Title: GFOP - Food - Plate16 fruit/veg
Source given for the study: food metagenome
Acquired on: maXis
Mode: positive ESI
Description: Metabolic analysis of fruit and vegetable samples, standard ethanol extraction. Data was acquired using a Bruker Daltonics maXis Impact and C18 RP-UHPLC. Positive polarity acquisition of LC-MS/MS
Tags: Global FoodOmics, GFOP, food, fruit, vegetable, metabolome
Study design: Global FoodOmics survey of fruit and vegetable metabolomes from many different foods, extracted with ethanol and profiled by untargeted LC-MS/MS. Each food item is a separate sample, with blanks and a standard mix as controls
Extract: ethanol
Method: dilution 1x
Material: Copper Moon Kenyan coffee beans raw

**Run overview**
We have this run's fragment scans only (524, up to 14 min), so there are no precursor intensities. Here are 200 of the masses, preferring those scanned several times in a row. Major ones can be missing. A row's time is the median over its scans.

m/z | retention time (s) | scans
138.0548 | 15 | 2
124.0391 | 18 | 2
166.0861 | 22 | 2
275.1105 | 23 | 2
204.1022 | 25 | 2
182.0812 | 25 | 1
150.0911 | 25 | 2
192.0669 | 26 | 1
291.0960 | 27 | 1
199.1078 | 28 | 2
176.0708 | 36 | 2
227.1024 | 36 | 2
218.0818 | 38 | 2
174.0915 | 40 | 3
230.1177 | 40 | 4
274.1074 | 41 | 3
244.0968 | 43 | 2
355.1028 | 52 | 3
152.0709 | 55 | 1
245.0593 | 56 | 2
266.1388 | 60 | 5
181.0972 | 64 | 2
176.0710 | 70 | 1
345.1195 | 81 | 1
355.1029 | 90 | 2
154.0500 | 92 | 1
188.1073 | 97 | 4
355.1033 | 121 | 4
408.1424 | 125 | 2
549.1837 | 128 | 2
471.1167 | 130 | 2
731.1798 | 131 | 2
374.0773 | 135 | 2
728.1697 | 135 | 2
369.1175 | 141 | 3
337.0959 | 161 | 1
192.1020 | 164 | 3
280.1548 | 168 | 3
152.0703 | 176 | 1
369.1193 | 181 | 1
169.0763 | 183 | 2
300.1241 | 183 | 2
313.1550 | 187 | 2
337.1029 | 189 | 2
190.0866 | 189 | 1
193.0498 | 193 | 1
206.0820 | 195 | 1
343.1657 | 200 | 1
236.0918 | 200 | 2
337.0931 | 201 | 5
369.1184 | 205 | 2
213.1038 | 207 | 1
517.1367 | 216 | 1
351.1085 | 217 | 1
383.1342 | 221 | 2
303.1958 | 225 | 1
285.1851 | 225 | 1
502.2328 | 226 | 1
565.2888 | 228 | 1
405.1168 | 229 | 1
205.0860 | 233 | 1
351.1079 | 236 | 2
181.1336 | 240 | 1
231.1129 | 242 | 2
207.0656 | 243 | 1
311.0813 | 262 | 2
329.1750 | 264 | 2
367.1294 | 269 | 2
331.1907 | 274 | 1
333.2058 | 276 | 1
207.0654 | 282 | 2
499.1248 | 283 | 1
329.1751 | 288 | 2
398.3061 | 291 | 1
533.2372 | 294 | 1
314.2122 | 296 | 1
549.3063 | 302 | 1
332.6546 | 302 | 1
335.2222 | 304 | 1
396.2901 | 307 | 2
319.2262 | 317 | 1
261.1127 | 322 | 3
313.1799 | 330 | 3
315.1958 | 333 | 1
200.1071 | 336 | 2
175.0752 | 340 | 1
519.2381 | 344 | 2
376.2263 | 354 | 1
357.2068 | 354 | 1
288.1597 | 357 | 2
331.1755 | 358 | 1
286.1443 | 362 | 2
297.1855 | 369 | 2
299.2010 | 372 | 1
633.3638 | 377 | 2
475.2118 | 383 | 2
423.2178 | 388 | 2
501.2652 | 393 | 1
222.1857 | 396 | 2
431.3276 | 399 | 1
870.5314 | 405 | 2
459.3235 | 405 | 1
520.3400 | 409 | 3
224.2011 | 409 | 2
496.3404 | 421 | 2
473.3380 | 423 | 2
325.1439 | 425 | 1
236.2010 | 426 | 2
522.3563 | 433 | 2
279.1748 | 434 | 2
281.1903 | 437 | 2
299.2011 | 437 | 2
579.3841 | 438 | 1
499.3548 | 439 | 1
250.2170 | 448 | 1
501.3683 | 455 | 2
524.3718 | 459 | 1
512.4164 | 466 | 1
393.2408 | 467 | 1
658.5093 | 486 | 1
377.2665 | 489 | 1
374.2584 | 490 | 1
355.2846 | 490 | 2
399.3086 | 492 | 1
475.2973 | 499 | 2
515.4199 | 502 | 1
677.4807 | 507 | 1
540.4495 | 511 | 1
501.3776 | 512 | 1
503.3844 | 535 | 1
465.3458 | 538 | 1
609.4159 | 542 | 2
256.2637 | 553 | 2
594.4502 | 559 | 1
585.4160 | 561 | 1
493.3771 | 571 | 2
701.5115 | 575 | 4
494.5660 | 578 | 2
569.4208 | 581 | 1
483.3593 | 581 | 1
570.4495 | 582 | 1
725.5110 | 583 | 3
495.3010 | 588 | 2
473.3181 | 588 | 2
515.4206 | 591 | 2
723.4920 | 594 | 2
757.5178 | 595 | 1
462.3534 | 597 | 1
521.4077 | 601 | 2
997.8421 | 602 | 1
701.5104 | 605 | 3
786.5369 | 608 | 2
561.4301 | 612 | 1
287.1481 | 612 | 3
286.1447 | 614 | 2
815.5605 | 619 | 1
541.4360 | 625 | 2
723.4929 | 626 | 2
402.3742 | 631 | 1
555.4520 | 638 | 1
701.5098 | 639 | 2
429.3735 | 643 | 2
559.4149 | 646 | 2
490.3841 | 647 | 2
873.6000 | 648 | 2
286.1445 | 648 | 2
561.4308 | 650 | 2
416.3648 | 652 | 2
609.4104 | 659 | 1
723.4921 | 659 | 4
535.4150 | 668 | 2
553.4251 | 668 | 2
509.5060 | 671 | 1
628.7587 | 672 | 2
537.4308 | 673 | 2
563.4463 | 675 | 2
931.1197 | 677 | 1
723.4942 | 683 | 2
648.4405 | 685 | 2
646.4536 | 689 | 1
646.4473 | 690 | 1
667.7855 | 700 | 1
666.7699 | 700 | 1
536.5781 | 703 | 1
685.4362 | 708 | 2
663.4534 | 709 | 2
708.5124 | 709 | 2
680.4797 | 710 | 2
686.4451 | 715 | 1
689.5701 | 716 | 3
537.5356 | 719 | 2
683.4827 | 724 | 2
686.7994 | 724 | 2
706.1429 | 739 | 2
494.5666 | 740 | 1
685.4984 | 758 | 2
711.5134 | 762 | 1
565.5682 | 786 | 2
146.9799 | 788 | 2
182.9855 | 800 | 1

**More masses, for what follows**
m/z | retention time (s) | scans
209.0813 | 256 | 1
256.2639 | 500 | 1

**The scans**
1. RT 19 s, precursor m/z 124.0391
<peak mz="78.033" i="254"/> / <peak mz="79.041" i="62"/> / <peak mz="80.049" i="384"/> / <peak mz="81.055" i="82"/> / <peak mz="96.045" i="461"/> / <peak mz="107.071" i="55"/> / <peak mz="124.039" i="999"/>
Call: [M+H]+ of C6H5NO2, probably nicotinic acid, O=C(O)c1cccnc1. (p = 0.88). Likely class: Pyridines and derivatives.
Ranked candidates for C6H5NO2 [M+H]+:
- nicotinic acid, O=C(O)c1cccnc1 (0.88)
- something else (0.12)
Peaks:
- 78.033 C5H4N+
- 79.041 C5H5N+•
- 80.049 C5H6N+
- 96.045 C5H6NO+
- 124.039 C6H6NO2+ precursor

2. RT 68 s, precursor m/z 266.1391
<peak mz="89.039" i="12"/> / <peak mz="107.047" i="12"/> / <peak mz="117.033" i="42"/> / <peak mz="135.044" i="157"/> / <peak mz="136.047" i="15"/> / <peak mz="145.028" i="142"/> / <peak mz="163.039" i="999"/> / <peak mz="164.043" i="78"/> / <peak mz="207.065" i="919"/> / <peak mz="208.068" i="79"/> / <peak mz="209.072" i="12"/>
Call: Caffeoylcholine, C14H20NO4, [M]+, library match (level 2). SMILES C[N+](C)(C)CCOC(=O)C=Cc1ccc(O)c(O)c1.
Peaks:
- 117.033 C8H5O+
- 135.044 C8H7O2+ (piece *C=Cc1ccc(O)c(O)c1)
- 145.028 C9H5O2+
- 163.039 C9H7O3+ caffeoyl acylium
- 207.065 C11H11O4+ (piece *CCOC(=O)C=Cc1ccc(O)c(O)c1)

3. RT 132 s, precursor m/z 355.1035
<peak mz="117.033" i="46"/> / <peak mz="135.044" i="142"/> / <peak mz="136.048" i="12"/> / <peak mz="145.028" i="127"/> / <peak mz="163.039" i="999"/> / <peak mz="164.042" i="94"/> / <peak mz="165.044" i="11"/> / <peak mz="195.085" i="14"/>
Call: C16H18O9, seen as [M+H]+. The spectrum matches Chlorogenic Acid, C1(O)CC(O)(C(=O)O)CC(OC(=O)C=Cc2ccc(O)c(O)c2)C1O (MSI level 2). The spectrum does not separate it from Cryptochlorogenic acid (O=C(C=Cc1ccc(O)c(O)c1)OC1C(O)CC(O)(C(=O)O)CC1O). Belongs to Organic oxygen compounds / Organooxygen compounds.
Peaks:
- 117.033 C8H5O+
- 135.044 C8H7O2+
- 145.028 C9H5O2+
- 163.039 C9H7O3+

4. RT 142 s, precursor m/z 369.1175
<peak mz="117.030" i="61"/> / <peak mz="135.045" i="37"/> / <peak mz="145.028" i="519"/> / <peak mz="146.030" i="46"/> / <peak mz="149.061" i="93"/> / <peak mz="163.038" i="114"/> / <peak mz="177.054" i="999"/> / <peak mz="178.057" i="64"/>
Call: [M+H]+ of C17H20O9: 3-O-Feruloylquinic acid, COc1cc(C=CC(=O)OC2CC(O)(C(=O)O)CC(O)C2O)ccc1O, or an isomer much like it. (p = 0.97). Likely class: Organooxygen compounds.
Ranked candidates for C17H20O9 [M+H]+:
- 3-O-Feruloylquinic acid, COc1cc(C=CC(=O)OC2CC(O)(C(=O)O)CC(O)C2O)ccc1O (0.46)
- COc1ccc(C=CC(=O)OC2CC(O)(C(=O)O)CC(O)C2O)cc1O (0.08)
- 4-Feruloylquinic acid, COc1cc(C=CC(=O)OC2C(O)CC(O)(C(=O)O)CC2O)ccc1O (0.04)
- something else (0.42)
Peaks:
- 145.028 C9H5O2+
- 163.038 C9H7O3+
- 177.054 C10H9O3+

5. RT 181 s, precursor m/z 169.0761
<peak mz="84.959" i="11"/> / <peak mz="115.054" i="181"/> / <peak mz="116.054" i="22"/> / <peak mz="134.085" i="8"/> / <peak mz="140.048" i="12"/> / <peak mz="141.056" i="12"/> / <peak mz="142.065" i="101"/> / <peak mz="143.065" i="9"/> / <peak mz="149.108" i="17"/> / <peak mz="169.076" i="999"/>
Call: Tentatively Norharman, c1ccc2c(c1)[nH]c1cnccc12 (C11H8N2, [M+H]+). (p = 0.57). Likely class: Indoles and derivatives.
Ranked candidates for C11H8N2 [M+H]+:
- Norharman, c1ccc2c(c1)[nH]c1cnccc12 (0.57)
- 5-Carboline, c1ccc2c(c1)[nH]c1ccncc12 (0.05)
- something else (0.38)
Peaks:
- 115.054 C9H7+
- 140.048 C10H6N+
- 142.065 C10H8N+
- 169.076 C11H9N2+ precursor

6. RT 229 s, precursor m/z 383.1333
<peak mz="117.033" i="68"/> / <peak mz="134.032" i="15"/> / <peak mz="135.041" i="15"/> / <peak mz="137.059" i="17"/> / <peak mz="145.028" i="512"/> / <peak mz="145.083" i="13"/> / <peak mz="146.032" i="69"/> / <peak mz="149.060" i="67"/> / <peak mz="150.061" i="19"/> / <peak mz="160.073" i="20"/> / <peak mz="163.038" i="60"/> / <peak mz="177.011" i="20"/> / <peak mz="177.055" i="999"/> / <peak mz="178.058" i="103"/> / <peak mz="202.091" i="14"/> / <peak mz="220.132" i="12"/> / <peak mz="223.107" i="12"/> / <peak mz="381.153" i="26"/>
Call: Tentatively Methyl 3-O-feruloylquinate, COC(=O)C1(O)CC(O)C(O)C(OC(=O)C=Cc2ccc(O)c(OC)c2)C1 or a related isomer (C18H22O9, [M+H]+). (p = 0.52).
Ranked candidates for C18H22O9 [M+H]+:
- Methyl 3-O-feruloylquinate, COC(=O)C1(O)CC(O)C(O)C(OC(=O)C=Cc2ccc(O)c(OC)c2)C1 (0.20)
- COC(=O)C1(O)CC(O)C(OC(=O)C=Cc2ccc(O)c(OC)c2)C(O)C1 (0.11)
- something else (0.69)
Peaks:
- 117.033 C8H5O+
- 145.028 C9H5O2+
- 149.060 C9H9O2+
- 163.038 C9H7O3+
- 177.055 C10H9O3+

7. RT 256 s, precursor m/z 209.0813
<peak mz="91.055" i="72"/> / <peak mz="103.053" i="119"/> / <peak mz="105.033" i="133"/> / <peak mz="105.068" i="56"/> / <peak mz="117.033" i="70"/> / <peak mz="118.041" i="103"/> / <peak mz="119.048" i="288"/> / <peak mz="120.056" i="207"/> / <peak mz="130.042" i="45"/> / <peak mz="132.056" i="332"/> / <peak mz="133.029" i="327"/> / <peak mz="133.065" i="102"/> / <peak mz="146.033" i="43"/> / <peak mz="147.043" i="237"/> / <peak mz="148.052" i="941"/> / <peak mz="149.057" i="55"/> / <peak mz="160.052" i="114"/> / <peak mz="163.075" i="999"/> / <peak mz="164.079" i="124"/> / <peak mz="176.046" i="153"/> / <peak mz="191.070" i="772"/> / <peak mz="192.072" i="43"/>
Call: [M+H]+, C11H12O4, COc1ccc(C=CC(=O)O)cc1OC, 3,4-Dimethoxycinnamic acid [level 2]. (Phenylpropanoids and polyketides > Cinnamic acids and derivatives).
Peaks:
- 105.033 C7H5O+
- 117.033 C8H5O+
- 118.041 C8H6O+•
- 120.056 C8H8O+•
- 132.056 C9H8O+•
- 133.029 C8H5O2+
- 133.065 C9H9O+
- 147.043 C9H7O2+ coumaroyl acylium
- 148.052 C9H8O2+•
- 160.052 C10H8O2+•
- 163.075 C10H11O2+
- 176.046 C10H8O3+•
- 191.070 C11H11O3+

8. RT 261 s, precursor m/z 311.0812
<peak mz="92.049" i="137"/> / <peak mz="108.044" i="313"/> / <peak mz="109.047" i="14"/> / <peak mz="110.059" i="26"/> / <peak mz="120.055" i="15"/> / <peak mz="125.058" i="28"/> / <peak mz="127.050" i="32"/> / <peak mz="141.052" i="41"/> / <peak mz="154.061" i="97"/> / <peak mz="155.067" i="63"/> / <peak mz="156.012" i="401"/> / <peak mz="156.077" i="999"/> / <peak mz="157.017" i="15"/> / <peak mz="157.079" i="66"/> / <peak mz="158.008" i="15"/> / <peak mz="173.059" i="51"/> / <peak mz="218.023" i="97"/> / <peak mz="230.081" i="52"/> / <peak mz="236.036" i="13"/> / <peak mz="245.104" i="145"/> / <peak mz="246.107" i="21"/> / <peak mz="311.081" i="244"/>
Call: [M+H]+ of C12H14N4O4S, probably Sulfadimethoxine, COc1cc(NS(=O)(=O)c2ccc(N)cc2)nc(OC)n1. (p = 0.79). Likely class: Benzene and substituted derivatives.
Ranked candidates for C12H14N4O4S [M+H]+:
- Sulfadimethoxine, COc1cc(NS(=O)(=O)c2ccc(N)cc2)nc(OC)n1 (0.79)
- sulphamoprine, COc1cc(OC)nc(NS(=O)(=O)c2ccc(N)cc2)n1 (0.09)
- Sulfadoxine, COc1ncnc(NS(=O)(=O)c2ccc(N)cc2)c1OC (0.05)
- something else (0.07)
Peaks:
- 92.049 C6H6N+ (piece *c1ccc(N)cc1)
- 108.044 C6H6NO+
- 154.061 C6H8N3O2+ (piece *Nc1cc(OC)nc(OC)n1)
- 156.012 C6H6NO2S+ (piece *S(=O)(=O)c1ccc(N)cc1)
- 156.077 C6H10N3O2+ (piece *Nc1cc(OC)nc(OC)n1)
- 218.023 C6H8N3O4S+ (piece *S(=O)(=O)Nc1cc(OC)nc(OC)n1)
- 311.081 C12H15N4O4S+ precursor

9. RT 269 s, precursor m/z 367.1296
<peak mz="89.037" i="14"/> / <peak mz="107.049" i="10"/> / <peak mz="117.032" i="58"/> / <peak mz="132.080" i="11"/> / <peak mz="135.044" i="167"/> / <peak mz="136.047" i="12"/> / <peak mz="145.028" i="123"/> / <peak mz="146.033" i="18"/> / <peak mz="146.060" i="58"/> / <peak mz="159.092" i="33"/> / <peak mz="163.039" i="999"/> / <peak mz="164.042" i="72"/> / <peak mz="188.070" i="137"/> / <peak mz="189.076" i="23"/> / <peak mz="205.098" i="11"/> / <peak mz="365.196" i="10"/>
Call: Neutral formula C20H18N2O5 ([M+H]+); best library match N-Caffeoyltryptophan, SMILES O=C(C=Cc1ccc(O)c(O)c1)NC(Cc1c[nH]c2ccccc12)C(=O)O. Compound class: Carboxylic acids and derivatives.
Peaks:
- 107.049 C7H7O+
- 117.032 C8H5O+
- 132.080 C9H10N+ (piece *Cc1c[nH]c2ccccc12)
- 135.044 C8H7O2+ (piece *C=Cc1ccc(O)c(O)c1)
- 145.028 C9H5O2+
- 146.060 C9H8NO+
- 163.039 C9H7O3+ caffeoyl acylium
- 188.070 C11H10NO2+ (piece *C(Cc1c[nH]c2ccccc12)C(=O)O)

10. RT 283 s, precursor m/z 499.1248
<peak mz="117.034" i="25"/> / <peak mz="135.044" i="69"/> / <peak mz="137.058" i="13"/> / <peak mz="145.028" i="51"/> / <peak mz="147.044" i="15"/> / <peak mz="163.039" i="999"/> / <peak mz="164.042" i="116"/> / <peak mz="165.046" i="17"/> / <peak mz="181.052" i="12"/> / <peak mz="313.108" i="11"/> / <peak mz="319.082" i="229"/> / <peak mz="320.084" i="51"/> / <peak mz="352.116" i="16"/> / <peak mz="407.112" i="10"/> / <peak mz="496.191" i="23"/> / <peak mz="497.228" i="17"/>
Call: C25H24O12, seen as [M+H-H2O]+. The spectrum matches Isochlorogenic acid A, O=C(C=Cc1ccc(O)c(O)c1)OC1CC(O)(C(=O)O)CC(OC(=O)C=Cc2ccc(O)c(O)c2)C1O (MSI level 2). The spectrum does not separate it from Cynarin (O=C(C=Cc1ccc(O)c(O)c1)OC1CC(OC(=O)C=Cc2ccc(O)c(O)c2)(C(=O)O)CC(O)C1O). Class: Organooxygen compounds.
Peaks:
- 117.034 C8H5O+
- 135.044 C8H7O2+
- 145.028 C9H5O2+
- 147.044 C9H7O2+
- 163.039 C9H7O3+
- 319.082 C16H15O7+

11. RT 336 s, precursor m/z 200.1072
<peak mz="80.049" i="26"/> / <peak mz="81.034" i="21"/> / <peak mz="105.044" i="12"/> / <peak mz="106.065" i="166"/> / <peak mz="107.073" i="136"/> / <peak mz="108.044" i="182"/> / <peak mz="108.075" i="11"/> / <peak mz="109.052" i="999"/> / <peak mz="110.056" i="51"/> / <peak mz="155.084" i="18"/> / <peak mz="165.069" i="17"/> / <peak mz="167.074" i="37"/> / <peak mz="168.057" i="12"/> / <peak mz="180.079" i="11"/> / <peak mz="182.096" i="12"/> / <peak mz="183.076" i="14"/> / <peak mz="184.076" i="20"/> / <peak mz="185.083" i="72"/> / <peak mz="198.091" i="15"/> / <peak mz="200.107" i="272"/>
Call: Tentatively 3-(4-methylanilino)phenol, Cc1ccc(Nc2cccc(O)c2)cc1 or a related isomer (C13H13NO, [M+H]+). (p = 0.51). Likely class: Benzene and substituted derivatives.
Peaks:
- 106.065 C7H8N+
- 107.073 C7H9N+•
- 108.044 C6H6NO+
- 109.052 C6H7NO+•
- 200.107 C13H14NO+ precursor

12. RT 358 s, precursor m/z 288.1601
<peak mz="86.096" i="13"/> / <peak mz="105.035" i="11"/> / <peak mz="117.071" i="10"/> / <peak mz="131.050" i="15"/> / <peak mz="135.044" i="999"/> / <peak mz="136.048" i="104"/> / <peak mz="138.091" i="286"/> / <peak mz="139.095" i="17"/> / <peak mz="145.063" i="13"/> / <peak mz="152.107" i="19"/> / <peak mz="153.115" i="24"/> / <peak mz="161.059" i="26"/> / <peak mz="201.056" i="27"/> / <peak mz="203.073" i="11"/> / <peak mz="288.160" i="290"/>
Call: Piperanine, C17H21NO3, [M+H]+, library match (level 2). SMILES O=C(C=CCCc1ccc2c(c1)OCO2)N1CCCCC1. Belongs to Organoheterocyclic compounds / Benzodioxoles.
Peaks:
- 117.071 C9H9+
- 131.050 C9H7O+
- 135.044 C8H7O2+ methylenedioxybenzyl or methoxybenzoyl
- 138.091 C8H12NO+ (piece *C=CC(=O)N1CCCCC1)
- 152.107 C9H14NO+ (piece *CC=CC(=O)N1CCCCC1)
- 161.059 C10H9O2+
- 288.160 C17H22NO3+ precursor

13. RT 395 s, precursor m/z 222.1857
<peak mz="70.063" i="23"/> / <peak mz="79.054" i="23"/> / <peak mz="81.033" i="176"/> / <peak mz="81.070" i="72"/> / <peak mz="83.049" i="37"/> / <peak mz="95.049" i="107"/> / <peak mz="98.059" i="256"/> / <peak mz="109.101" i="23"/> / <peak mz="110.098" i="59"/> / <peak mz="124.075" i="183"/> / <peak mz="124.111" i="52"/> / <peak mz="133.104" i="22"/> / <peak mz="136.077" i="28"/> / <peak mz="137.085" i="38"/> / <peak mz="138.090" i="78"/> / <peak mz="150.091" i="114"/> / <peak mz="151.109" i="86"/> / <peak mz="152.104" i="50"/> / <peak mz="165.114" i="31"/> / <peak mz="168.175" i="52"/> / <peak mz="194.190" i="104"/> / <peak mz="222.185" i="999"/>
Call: Likely the lipid FA 10:2 amide of pyrrolidine (C14H23NO, [M+H]+). (p = 0.81).
Peaks:
- 79.054 C6H7+
- 81.033 C5H5O+
- 81.070 C6H9+
- 83.049 C5H7O+
- 95.049 C6H7O+
- 98.059 C5H8NO+
- 109.101 C8H13+
- 124.075 C7H10NO+
- 150.091 C9H12NO+
- 165.114 C10H15NO+•
- 168.175 C11H22N+
- 194.190 C13H24N+
- 222.185 C14H24NO+ precursor

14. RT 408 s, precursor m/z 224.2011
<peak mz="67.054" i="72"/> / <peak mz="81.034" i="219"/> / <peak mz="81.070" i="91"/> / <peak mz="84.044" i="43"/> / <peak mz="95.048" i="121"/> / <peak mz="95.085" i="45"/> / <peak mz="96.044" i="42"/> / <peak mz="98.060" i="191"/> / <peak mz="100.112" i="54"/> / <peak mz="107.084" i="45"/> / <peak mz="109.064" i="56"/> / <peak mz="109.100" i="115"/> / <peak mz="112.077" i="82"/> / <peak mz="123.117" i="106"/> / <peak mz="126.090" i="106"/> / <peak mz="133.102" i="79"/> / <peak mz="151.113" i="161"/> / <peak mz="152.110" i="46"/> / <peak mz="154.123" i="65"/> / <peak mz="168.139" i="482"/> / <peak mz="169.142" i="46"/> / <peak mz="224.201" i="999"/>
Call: Likely the lipid FA 10:2 amide of isobutylamine (C14H25NO, [M+H]+). (p = 0.77).
Peaks:
- 67.054 C5H7+
- 81.034 C5H5O+
- 81.070 C6H9+
- 84.044 C4H6NO+
- 95.048 C6H7O+
- 95.085 C7H11+
- 96.044 C5H6NO+
- 98.060 C5H8NO+
- 100.112 C6H14N+
- 109.064 C7H9O+
- 123.117 C9H15+
- 154.123 C9H16NO+
- 168.139 C10H18NO+
- 224.201 C14H26NO+ precursor

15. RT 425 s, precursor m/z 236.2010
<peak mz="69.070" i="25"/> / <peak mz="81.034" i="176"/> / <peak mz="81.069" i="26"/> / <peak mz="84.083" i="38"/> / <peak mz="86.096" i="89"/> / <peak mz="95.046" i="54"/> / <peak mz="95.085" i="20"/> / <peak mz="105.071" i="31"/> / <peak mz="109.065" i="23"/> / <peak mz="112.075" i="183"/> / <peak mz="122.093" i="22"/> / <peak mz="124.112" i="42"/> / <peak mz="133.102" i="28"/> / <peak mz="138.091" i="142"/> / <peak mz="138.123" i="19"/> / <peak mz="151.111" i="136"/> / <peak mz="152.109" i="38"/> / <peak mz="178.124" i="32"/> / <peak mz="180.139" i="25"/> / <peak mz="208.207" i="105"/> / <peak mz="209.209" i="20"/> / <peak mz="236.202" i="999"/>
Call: Likely the lipid FA 10:2 amide of piperidine (C15H25NO, [M+H]+). (p = 0.75).
Peaks:
- 69.070 C5H9+
- 81.034 C5H5O+
- 81.069 C6H9+
- 86.096 C5H12N+
- 95.085 C7H11+
- 109.065 C7H9O+
- 112.075 C6H10NO+
- 124.112 C8H14N+
- 133.102 C10H13+
- 138.091 C8H12NO+
- 151.111 C10H15O+
- 236.202 C15H26NO+ precursor

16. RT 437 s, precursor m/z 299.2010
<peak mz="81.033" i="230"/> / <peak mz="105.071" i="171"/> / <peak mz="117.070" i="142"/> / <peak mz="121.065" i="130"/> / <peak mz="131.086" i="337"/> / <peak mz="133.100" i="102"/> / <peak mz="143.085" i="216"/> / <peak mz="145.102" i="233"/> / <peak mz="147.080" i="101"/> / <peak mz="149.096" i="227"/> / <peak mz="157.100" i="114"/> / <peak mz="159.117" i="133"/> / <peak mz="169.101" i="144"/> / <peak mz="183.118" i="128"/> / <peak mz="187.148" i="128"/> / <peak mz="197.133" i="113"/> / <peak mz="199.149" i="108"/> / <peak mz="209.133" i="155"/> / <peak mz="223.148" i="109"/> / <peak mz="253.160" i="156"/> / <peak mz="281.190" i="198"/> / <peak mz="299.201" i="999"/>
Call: [M+H-H2O]+ of C20H28O3: Cafestol, CC12CCc3occc3C1CCC13CC(CCC12)C(O)(CO)C3. (p = 0.99).
Ranked candidates for C20H28O3 [M+H-H2O]+:
- Cafestol, CC12CCc3occc3C1CCC13CC(CCC12)C(O)(CO)C3 (0.99)
- something else (0.01)
Peaks:
- 81.033 C5H5O+
- 117.070 C9H9+
- 121.065 C8H9O+
- 131.086 C10H11+
- 133.100 C10H13+
- 143.085 C11H11+
- 147.080 C10H11O+
- 149.096 C10H13O+
- 157.100 C12H13+
- 159.117 C12H15+
- 169.101 C13H13+
- 187.148 C14H19+
- 199.149 C15H19+
- 209.133 C16H17+
- 223.148 C17H19+
- 281.190 C20H25O+
- 299.201 C20H27O2+ precursor

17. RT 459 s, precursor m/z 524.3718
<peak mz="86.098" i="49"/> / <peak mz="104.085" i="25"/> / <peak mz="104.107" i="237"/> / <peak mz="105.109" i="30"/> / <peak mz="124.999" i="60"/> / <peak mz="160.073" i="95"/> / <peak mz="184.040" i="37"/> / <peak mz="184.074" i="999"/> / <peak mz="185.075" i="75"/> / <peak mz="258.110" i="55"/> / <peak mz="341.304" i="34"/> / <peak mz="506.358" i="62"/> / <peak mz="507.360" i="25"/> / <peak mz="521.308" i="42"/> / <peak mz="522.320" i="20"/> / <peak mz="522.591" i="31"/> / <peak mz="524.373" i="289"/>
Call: Level 3: LPC 18:0 | C26H54NO7P | [M+H]+.
Peaks:
- 104.107 C5H14NO+
- 124.999 C2H6O4P+
- 184.074 C5H15NO4P+
- 258.110 C8H21NO6P+
- 506.358 C26H53NO6P+
- 524.373 C26H55NO7P+ precursor

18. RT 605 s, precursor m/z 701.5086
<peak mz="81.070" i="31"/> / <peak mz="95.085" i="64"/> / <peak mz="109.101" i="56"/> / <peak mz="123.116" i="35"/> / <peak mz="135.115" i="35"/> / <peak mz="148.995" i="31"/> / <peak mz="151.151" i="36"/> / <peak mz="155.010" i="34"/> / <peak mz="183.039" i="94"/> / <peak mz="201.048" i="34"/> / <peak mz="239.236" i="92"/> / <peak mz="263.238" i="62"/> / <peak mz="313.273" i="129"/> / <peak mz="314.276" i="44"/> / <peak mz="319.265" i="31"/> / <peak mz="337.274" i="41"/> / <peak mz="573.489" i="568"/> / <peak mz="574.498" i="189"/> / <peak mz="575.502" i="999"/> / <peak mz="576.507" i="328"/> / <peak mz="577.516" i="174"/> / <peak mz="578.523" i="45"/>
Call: Tentatively 1-palmitoyl-2-linoleoyl-glycero-3-phosphoethanol, CCCCCC=CCC=CCCCCCCCC(=O)OC(COC(=O)CCCCCCCCCCCCCCC)COP(=O)(O)OCC or a related isomer (C39H73O8P, [M+H]+). (p = 0.55). Likely class: Glycerophospholipids.
Peaks:
- 95.085 C7H11+
- 109.101 C8H13+
- 239.236 C16H31O+
- 313.273 C19H37O3+
- 337.274 C21H37O3+
- 573.489 C37H65O4+
- 575.502 C37H67O4+
- 577.516 C37H69O4+

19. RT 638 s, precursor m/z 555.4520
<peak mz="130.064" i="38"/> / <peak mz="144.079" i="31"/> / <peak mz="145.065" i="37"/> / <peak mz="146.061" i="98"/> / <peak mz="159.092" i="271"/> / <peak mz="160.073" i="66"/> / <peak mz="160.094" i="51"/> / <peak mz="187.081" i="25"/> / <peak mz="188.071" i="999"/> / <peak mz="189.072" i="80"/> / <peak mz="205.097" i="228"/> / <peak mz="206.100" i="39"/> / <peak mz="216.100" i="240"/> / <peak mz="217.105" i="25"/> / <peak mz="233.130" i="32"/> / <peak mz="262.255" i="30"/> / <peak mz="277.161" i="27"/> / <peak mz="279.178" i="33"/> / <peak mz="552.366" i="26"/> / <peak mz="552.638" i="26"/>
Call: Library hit: c1[nH]c2ccccc2c1CC(NC(=O)CCCCCCCCCCCCCCCCCCCCCCC)C(=O)O; C35H58N2O3; [M+H]+. The spectrum does not place double bonds or branches.
Peaks:
- 130.064 C9H8N+
- 159.092 C10H11N2+
- 188.071 C11H10NO2+
- 205.097 C11H13N2O2+

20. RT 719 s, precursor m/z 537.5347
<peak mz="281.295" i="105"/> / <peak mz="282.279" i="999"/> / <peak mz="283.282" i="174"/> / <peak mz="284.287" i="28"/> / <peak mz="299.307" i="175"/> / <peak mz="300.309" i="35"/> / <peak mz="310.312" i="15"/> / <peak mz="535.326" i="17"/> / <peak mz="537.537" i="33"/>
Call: Tentatively N-[2-(hexadecanoylamino)ethyl]hexadecanamide, CCCCCCCCCCCCCCCC(=O)NCCNC(=O)CCCCCCCCCCCCCCC or a related isomer (C34H68N2O2, [M+H]+). (p = 0.68). Likely class: Fatty Acyls.
Peaks:
- 281.295 C18H37N2+
- 282.279 C18H36NO+
- 299.307 C18H39N2O+
- 537.537 C34H69N2O2+ precursor

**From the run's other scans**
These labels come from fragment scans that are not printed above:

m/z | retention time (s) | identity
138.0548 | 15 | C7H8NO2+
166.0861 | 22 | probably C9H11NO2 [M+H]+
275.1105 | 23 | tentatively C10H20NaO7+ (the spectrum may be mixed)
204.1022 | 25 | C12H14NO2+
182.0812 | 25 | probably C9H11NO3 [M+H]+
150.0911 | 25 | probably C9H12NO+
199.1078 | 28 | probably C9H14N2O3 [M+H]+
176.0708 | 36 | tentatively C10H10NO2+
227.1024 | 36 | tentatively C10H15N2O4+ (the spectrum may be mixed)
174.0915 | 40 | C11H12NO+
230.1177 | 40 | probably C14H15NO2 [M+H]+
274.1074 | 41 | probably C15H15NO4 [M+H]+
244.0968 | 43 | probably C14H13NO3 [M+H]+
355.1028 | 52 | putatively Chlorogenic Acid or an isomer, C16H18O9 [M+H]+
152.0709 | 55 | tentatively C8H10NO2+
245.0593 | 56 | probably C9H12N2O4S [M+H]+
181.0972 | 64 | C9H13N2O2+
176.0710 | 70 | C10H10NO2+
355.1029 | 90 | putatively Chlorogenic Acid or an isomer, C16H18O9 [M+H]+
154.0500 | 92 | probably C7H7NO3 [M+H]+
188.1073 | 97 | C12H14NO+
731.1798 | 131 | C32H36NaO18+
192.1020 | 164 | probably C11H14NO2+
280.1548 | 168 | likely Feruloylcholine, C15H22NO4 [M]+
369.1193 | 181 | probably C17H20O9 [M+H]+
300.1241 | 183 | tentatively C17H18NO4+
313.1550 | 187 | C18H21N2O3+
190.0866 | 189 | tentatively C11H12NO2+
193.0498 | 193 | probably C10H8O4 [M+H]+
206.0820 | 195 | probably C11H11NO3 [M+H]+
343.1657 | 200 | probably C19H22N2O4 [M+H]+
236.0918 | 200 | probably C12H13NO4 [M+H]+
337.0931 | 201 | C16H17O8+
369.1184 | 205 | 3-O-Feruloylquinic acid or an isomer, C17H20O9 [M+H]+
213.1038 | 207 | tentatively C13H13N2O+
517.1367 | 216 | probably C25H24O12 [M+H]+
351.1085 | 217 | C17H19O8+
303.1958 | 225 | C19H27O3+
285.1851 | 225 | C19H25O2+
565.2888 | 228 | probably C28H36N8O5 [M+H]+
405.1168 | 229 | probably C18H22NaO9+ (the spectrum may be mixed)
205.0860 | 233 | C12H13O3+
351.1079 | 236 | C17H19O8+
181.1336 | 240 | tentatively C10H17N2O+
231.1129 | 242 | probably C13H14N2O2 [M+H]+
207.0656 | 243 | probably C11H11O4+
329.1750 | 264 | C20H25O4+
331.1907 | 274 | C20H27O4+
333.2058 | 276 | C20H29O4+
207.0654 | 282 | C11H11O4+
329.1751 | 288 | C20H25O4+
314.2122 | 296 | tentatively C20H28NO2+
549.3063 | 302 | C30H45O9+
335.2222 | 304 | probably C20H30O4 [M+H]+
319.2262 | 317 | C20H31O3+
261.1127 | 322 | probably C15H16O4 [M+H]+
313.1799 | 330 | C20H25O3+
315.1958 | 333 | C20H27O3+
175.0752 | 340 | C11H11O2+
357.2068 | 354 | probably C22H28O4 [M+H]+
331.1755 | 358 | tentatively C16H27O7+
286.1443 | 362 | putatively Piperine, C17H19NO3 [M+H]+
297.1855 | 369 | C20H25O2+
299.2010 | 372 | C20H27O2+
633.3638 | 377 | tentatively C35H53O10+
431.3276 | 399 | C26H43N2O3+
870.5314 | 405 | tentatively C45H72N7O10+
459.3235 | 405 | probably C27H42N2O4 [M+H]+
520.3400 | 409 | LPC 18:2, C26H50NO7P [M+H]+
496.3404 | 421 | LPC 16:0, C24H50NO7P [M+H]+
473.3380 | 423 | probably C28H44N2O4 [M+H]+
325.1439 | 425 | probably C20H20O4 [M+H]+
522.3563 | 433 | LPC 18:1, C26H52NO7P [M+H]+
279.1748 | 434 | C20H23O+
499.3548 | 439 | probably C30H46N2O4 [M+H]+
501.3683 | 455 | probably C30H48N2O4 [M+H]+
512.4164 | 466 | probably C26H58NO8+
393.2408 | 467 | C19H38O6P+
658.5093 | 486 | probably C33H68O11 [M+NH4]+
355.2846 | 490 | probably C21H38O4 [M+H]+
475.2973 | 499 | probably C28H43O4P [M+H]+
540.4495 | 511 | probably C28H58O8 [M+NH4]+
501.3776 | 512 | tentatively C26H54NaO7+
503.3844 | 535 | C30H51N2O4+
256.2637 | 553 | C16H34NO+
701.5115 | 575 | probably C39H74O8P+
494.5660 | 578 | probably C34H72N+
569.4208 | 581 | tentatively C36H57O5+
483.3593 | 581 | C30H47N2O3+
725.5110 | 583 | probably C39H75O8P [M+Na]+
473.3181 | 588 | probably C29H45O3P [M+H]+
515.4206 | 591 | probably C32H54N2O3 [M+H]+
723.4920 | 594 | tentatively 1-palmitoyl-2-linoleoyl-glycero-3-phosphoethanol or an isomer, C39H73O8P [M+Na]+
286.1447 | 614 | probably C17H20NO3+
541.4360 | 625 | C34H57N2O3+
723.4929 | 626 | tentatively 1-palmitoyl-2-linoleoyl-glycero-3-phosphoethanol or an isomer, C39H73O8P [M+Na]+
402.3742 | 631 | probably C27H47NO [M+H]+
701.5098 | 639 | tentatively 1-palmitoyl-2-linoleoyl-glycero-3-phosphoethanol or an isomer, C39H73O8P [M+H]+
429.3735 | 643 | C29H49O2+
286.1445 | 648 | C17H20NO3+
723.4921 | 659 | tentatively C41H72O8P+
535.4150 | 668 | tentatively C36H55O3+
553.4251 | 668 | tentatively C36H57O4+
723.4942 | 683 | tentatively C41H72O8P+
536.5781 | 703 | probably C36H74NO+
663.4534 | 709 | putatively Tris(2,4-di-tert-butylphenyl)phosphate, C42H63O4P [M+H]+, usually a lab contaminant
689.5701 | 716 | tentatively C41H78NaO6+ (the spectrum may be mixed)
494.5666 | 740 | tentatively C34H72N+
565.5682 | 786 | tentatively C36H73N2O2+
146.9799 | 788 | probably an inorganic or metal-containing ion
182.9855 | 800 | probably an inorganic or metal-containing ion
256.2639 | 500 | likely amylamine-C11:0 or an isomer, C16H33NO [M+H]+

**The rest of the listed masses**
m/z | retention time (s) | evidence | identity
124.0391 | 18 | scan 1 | likely nicotinic acid, C6H5NO2 [M+H]+
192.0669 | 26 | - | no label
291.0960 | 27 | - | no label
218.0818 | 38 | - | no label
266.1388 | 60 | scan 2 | putatively Caffeoylcholine, C14H20NO4 [M]+
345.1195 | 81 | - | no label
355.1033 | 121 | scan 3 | putatively Chlorogenic Acid or an isomer, C16H18O9 [M+H]+
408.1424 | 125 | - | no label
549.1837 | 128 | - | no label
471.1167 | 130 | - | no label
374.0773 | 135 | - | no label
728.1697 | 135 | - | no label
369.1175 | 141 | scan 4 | 3-O-Feruloylquinic acid or an isomer, C17H20O9 [M+H]+
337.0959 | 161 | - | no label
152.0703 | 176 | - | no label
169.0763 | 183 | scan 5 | tentatively Norharman, C11H8N2 [M+H]+
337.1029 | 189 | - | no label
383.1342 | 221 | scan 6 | tentatively Methyl 3-O-feruloylquinate or an isomer, C18H22O9 [M+H]+
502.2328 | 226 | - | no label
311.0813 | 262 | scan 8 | likely Sulfadimethoxine, C12H14N4O4S [M+H]+, often an added standard
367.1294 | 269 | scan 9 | putatively N-Caffeoyltryptophan, C20H18N2O5 [M+H]+
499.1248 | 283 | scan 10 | putatively Isochlorogenic acid A or an isomer, C25H24O12 [M+H-H2O]+
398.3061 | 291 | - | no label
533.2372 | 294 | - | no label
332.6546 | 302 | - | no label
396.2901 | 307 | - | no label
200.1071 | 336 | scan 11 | tentatively 3-(4-methylanilino)phenol or an isomer, C13H13NO [M+H]+
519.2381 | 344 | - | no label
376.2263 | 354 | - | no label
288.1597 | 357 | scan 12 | putatively Piperanine, C17H21NO3 [M+H]+
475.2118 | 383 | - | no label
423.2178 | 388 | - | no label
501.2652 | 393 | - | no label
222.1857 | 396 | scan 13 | likely FA 10:2 amide of pyrrolidine, C14H23NO [M+H]+
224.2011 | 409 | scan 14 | likely FA 10:2 amide of isobutylamine, C14H25NO [M+H]+
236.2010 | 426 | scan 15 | likely FA 10:2 amide of piperidine, C15H25NO [M+H]+
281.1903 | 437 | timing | probably [M+H-2H2O]+ of the molecule that gives 299.2011 (Cafestol)
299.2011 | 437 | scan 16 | Cafestol, C20H28O3 [M+H-H2O]+
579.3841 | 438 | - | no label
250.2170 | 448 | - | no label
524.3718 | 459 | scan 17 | LPC 18:0, C26H54NO7P [M+H]+
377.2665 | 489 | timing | probably [M+Na]+ of the molecule that gives 355.2846 (C21H38O4)
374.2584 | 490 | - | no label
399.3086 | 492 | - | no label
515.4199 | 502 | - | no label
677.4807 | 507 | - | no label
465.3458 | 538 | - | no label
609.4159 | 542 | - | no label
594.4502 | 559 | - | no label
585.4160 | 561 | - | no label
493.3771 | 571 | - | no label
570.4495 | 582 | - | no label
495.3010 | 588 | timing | probably [M+Na]+ of the molecule that gives 473.3181 (C29H45O3P)
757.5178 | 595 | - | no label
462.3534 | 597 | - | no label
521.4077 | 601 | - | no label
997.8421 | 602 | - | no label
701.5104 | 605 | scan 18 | tentatively 1-palmitoyl-2-linoleoyl-glycero-3-phosphoethanol or an isomer, C39H73O8P [M+H]+
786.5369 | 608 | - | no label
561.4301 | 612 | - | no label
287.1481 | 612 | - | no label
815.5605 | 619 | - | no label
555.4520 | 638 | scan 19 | putatively CCCCCCCCCCCCCCCCCCCCCCCC(=O)NC(Cc1c[nH]c2ccccc12)C(=O)O or an isomer, C35H58N2O3 [M+H]+
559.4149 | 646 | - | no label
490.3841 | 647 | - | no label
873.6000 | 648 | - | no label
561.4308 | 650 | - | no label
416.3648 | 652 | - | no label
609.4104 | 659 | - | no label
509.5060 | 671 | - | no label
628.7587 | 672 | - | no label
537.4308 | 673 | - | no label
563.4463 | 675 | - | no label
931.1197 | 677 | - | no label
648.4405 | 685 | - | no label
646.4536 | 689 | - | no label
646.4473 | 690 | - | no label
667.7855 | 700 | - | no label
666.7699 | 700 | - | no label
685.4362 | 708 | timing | probably [M+Na]+ of the molecule that gives 663.4534 (putatively Tris(2,4-di-tert-butylphenyl)phosphate), usually a lab contaminant
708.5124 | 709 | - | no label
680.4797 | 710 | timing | probably [M+NH4]+ of the molecule that gives 663.4534 (putatively Tris(2,4-di-tert-butylphenyl)phosphate), usually a lab contaminant
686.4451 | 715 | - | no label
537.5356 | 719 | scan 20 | tentatively N-[2-(hexadecanoylamino)ethyl]hexadecanamide or an isomer, C34H68N2O2 [M+H]+, usually a lab contaminant
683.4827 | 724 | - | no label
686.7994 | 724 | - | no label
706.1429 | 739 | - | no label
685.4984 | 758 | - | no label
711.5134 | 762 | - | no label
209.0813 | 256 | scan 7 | putatively 3,4-Dimethoxycinnamic acid, C11H12O4 [M+H]+

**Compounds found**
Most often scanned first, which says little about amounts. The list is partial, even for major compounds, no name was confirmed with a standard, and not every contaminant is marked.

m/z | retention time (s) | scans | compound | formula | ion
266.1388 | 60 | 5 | putatively Caffeoylcholine | C14H20NO4 | [M]+
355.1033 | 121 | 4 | putatively Chlorogenic Acid or an isomer | C16H18O9 | [M+H]+
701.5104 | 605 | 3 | tentatively 1-palmitoyl-2-linoleoyl-glycero-3-phosphoethanol or an isomer | C39H73O8P | [M+H]+
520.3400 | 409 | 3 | LPC 18:2 | C26H50NO7P | [M+H]+
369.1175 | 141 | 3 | 3-O-Feruloylquinic acid or an isomer | C17H20O9 | [M+H]+
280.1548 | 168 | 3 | likely Feruloylcholine | C15H22NO4 | [M]+
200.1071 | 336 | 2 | tentatively 3-(4-methylanilino)phenol or an isomer | C13H13NO | [M+H]+
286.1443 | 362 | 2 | putatively Piperine | C17H19NO3 | [M+H]+
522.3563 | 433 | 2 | LPC 18:1 | C26H52NO7P | [M+H]+
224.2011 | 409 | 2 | likely FA 10:2 amide of isobutylamine | C14H25NO | [M+H]+
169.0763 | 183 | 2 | tentatively Norharman | C11H8N2 | [M+H]+
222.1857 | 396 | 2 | likely FA 10:2 amide of pyrrolidine | C14H23NO | [M+H]+
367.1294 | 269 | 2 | putatively N-Caffeoyltryptophan | C20H18N2O5 | [M+H]+
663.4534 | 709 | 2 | putatively Tris(2,4-di-tert-butylphenyl)phosphate, usually a lab contaminant | C42H63O4P | [M+H]+
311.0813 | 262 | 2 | likely Sulfadimethoxine, often an added standard | C12H14N4O4S | [M+H]+
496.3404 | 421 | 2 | LPC 16:0 | C24H50NO7P | [M+H]+
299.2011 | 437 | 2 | Cafestol | C20H28O3 | [M+H-H2O]+
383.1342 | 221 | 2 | tentatively Methyl 3-O-feruloylquinate or an isomer | C18H22O9 | [M+H]+
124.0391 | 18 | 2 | likely nicotinic acid | C6H5NO2 | [M+H]+
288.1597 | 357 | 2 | putatively Piperanine | C17H21NO3 | [M+H]+
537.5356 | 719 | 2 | tentatively N-[2-(hexadecanoylamino)ethyl]hexadecanamide or an isomer, usually a lab contaminant | C34H68N2O2 | [M+H]+
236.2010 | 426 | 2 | likely FA 10:2 amide of piperidine | C15H25NO | [M+H]+
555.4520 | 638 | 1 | putatively CCCCCCCCCCCCCCCCCCCCCCCC(=O)NC(Cc1c[nH]c2ccccc12)C(=O)O or an isomer | C35H58N2O3 | [M+H]+
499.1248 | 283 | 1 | putatively Isochlorogenic acid A or an isomer | C25H24O12 | [M+H-H2O]+
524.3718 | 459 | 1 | LPC 18:0 | C26H54NO7P | [M+H]+
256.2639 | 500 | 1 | likely amylamine-C11:0 or an isomer | C16H33NO | [M+H]+
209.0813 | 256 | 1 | putatively 3,4-Dimethoxycinnamic acid | C11H12O4 | [M+H]+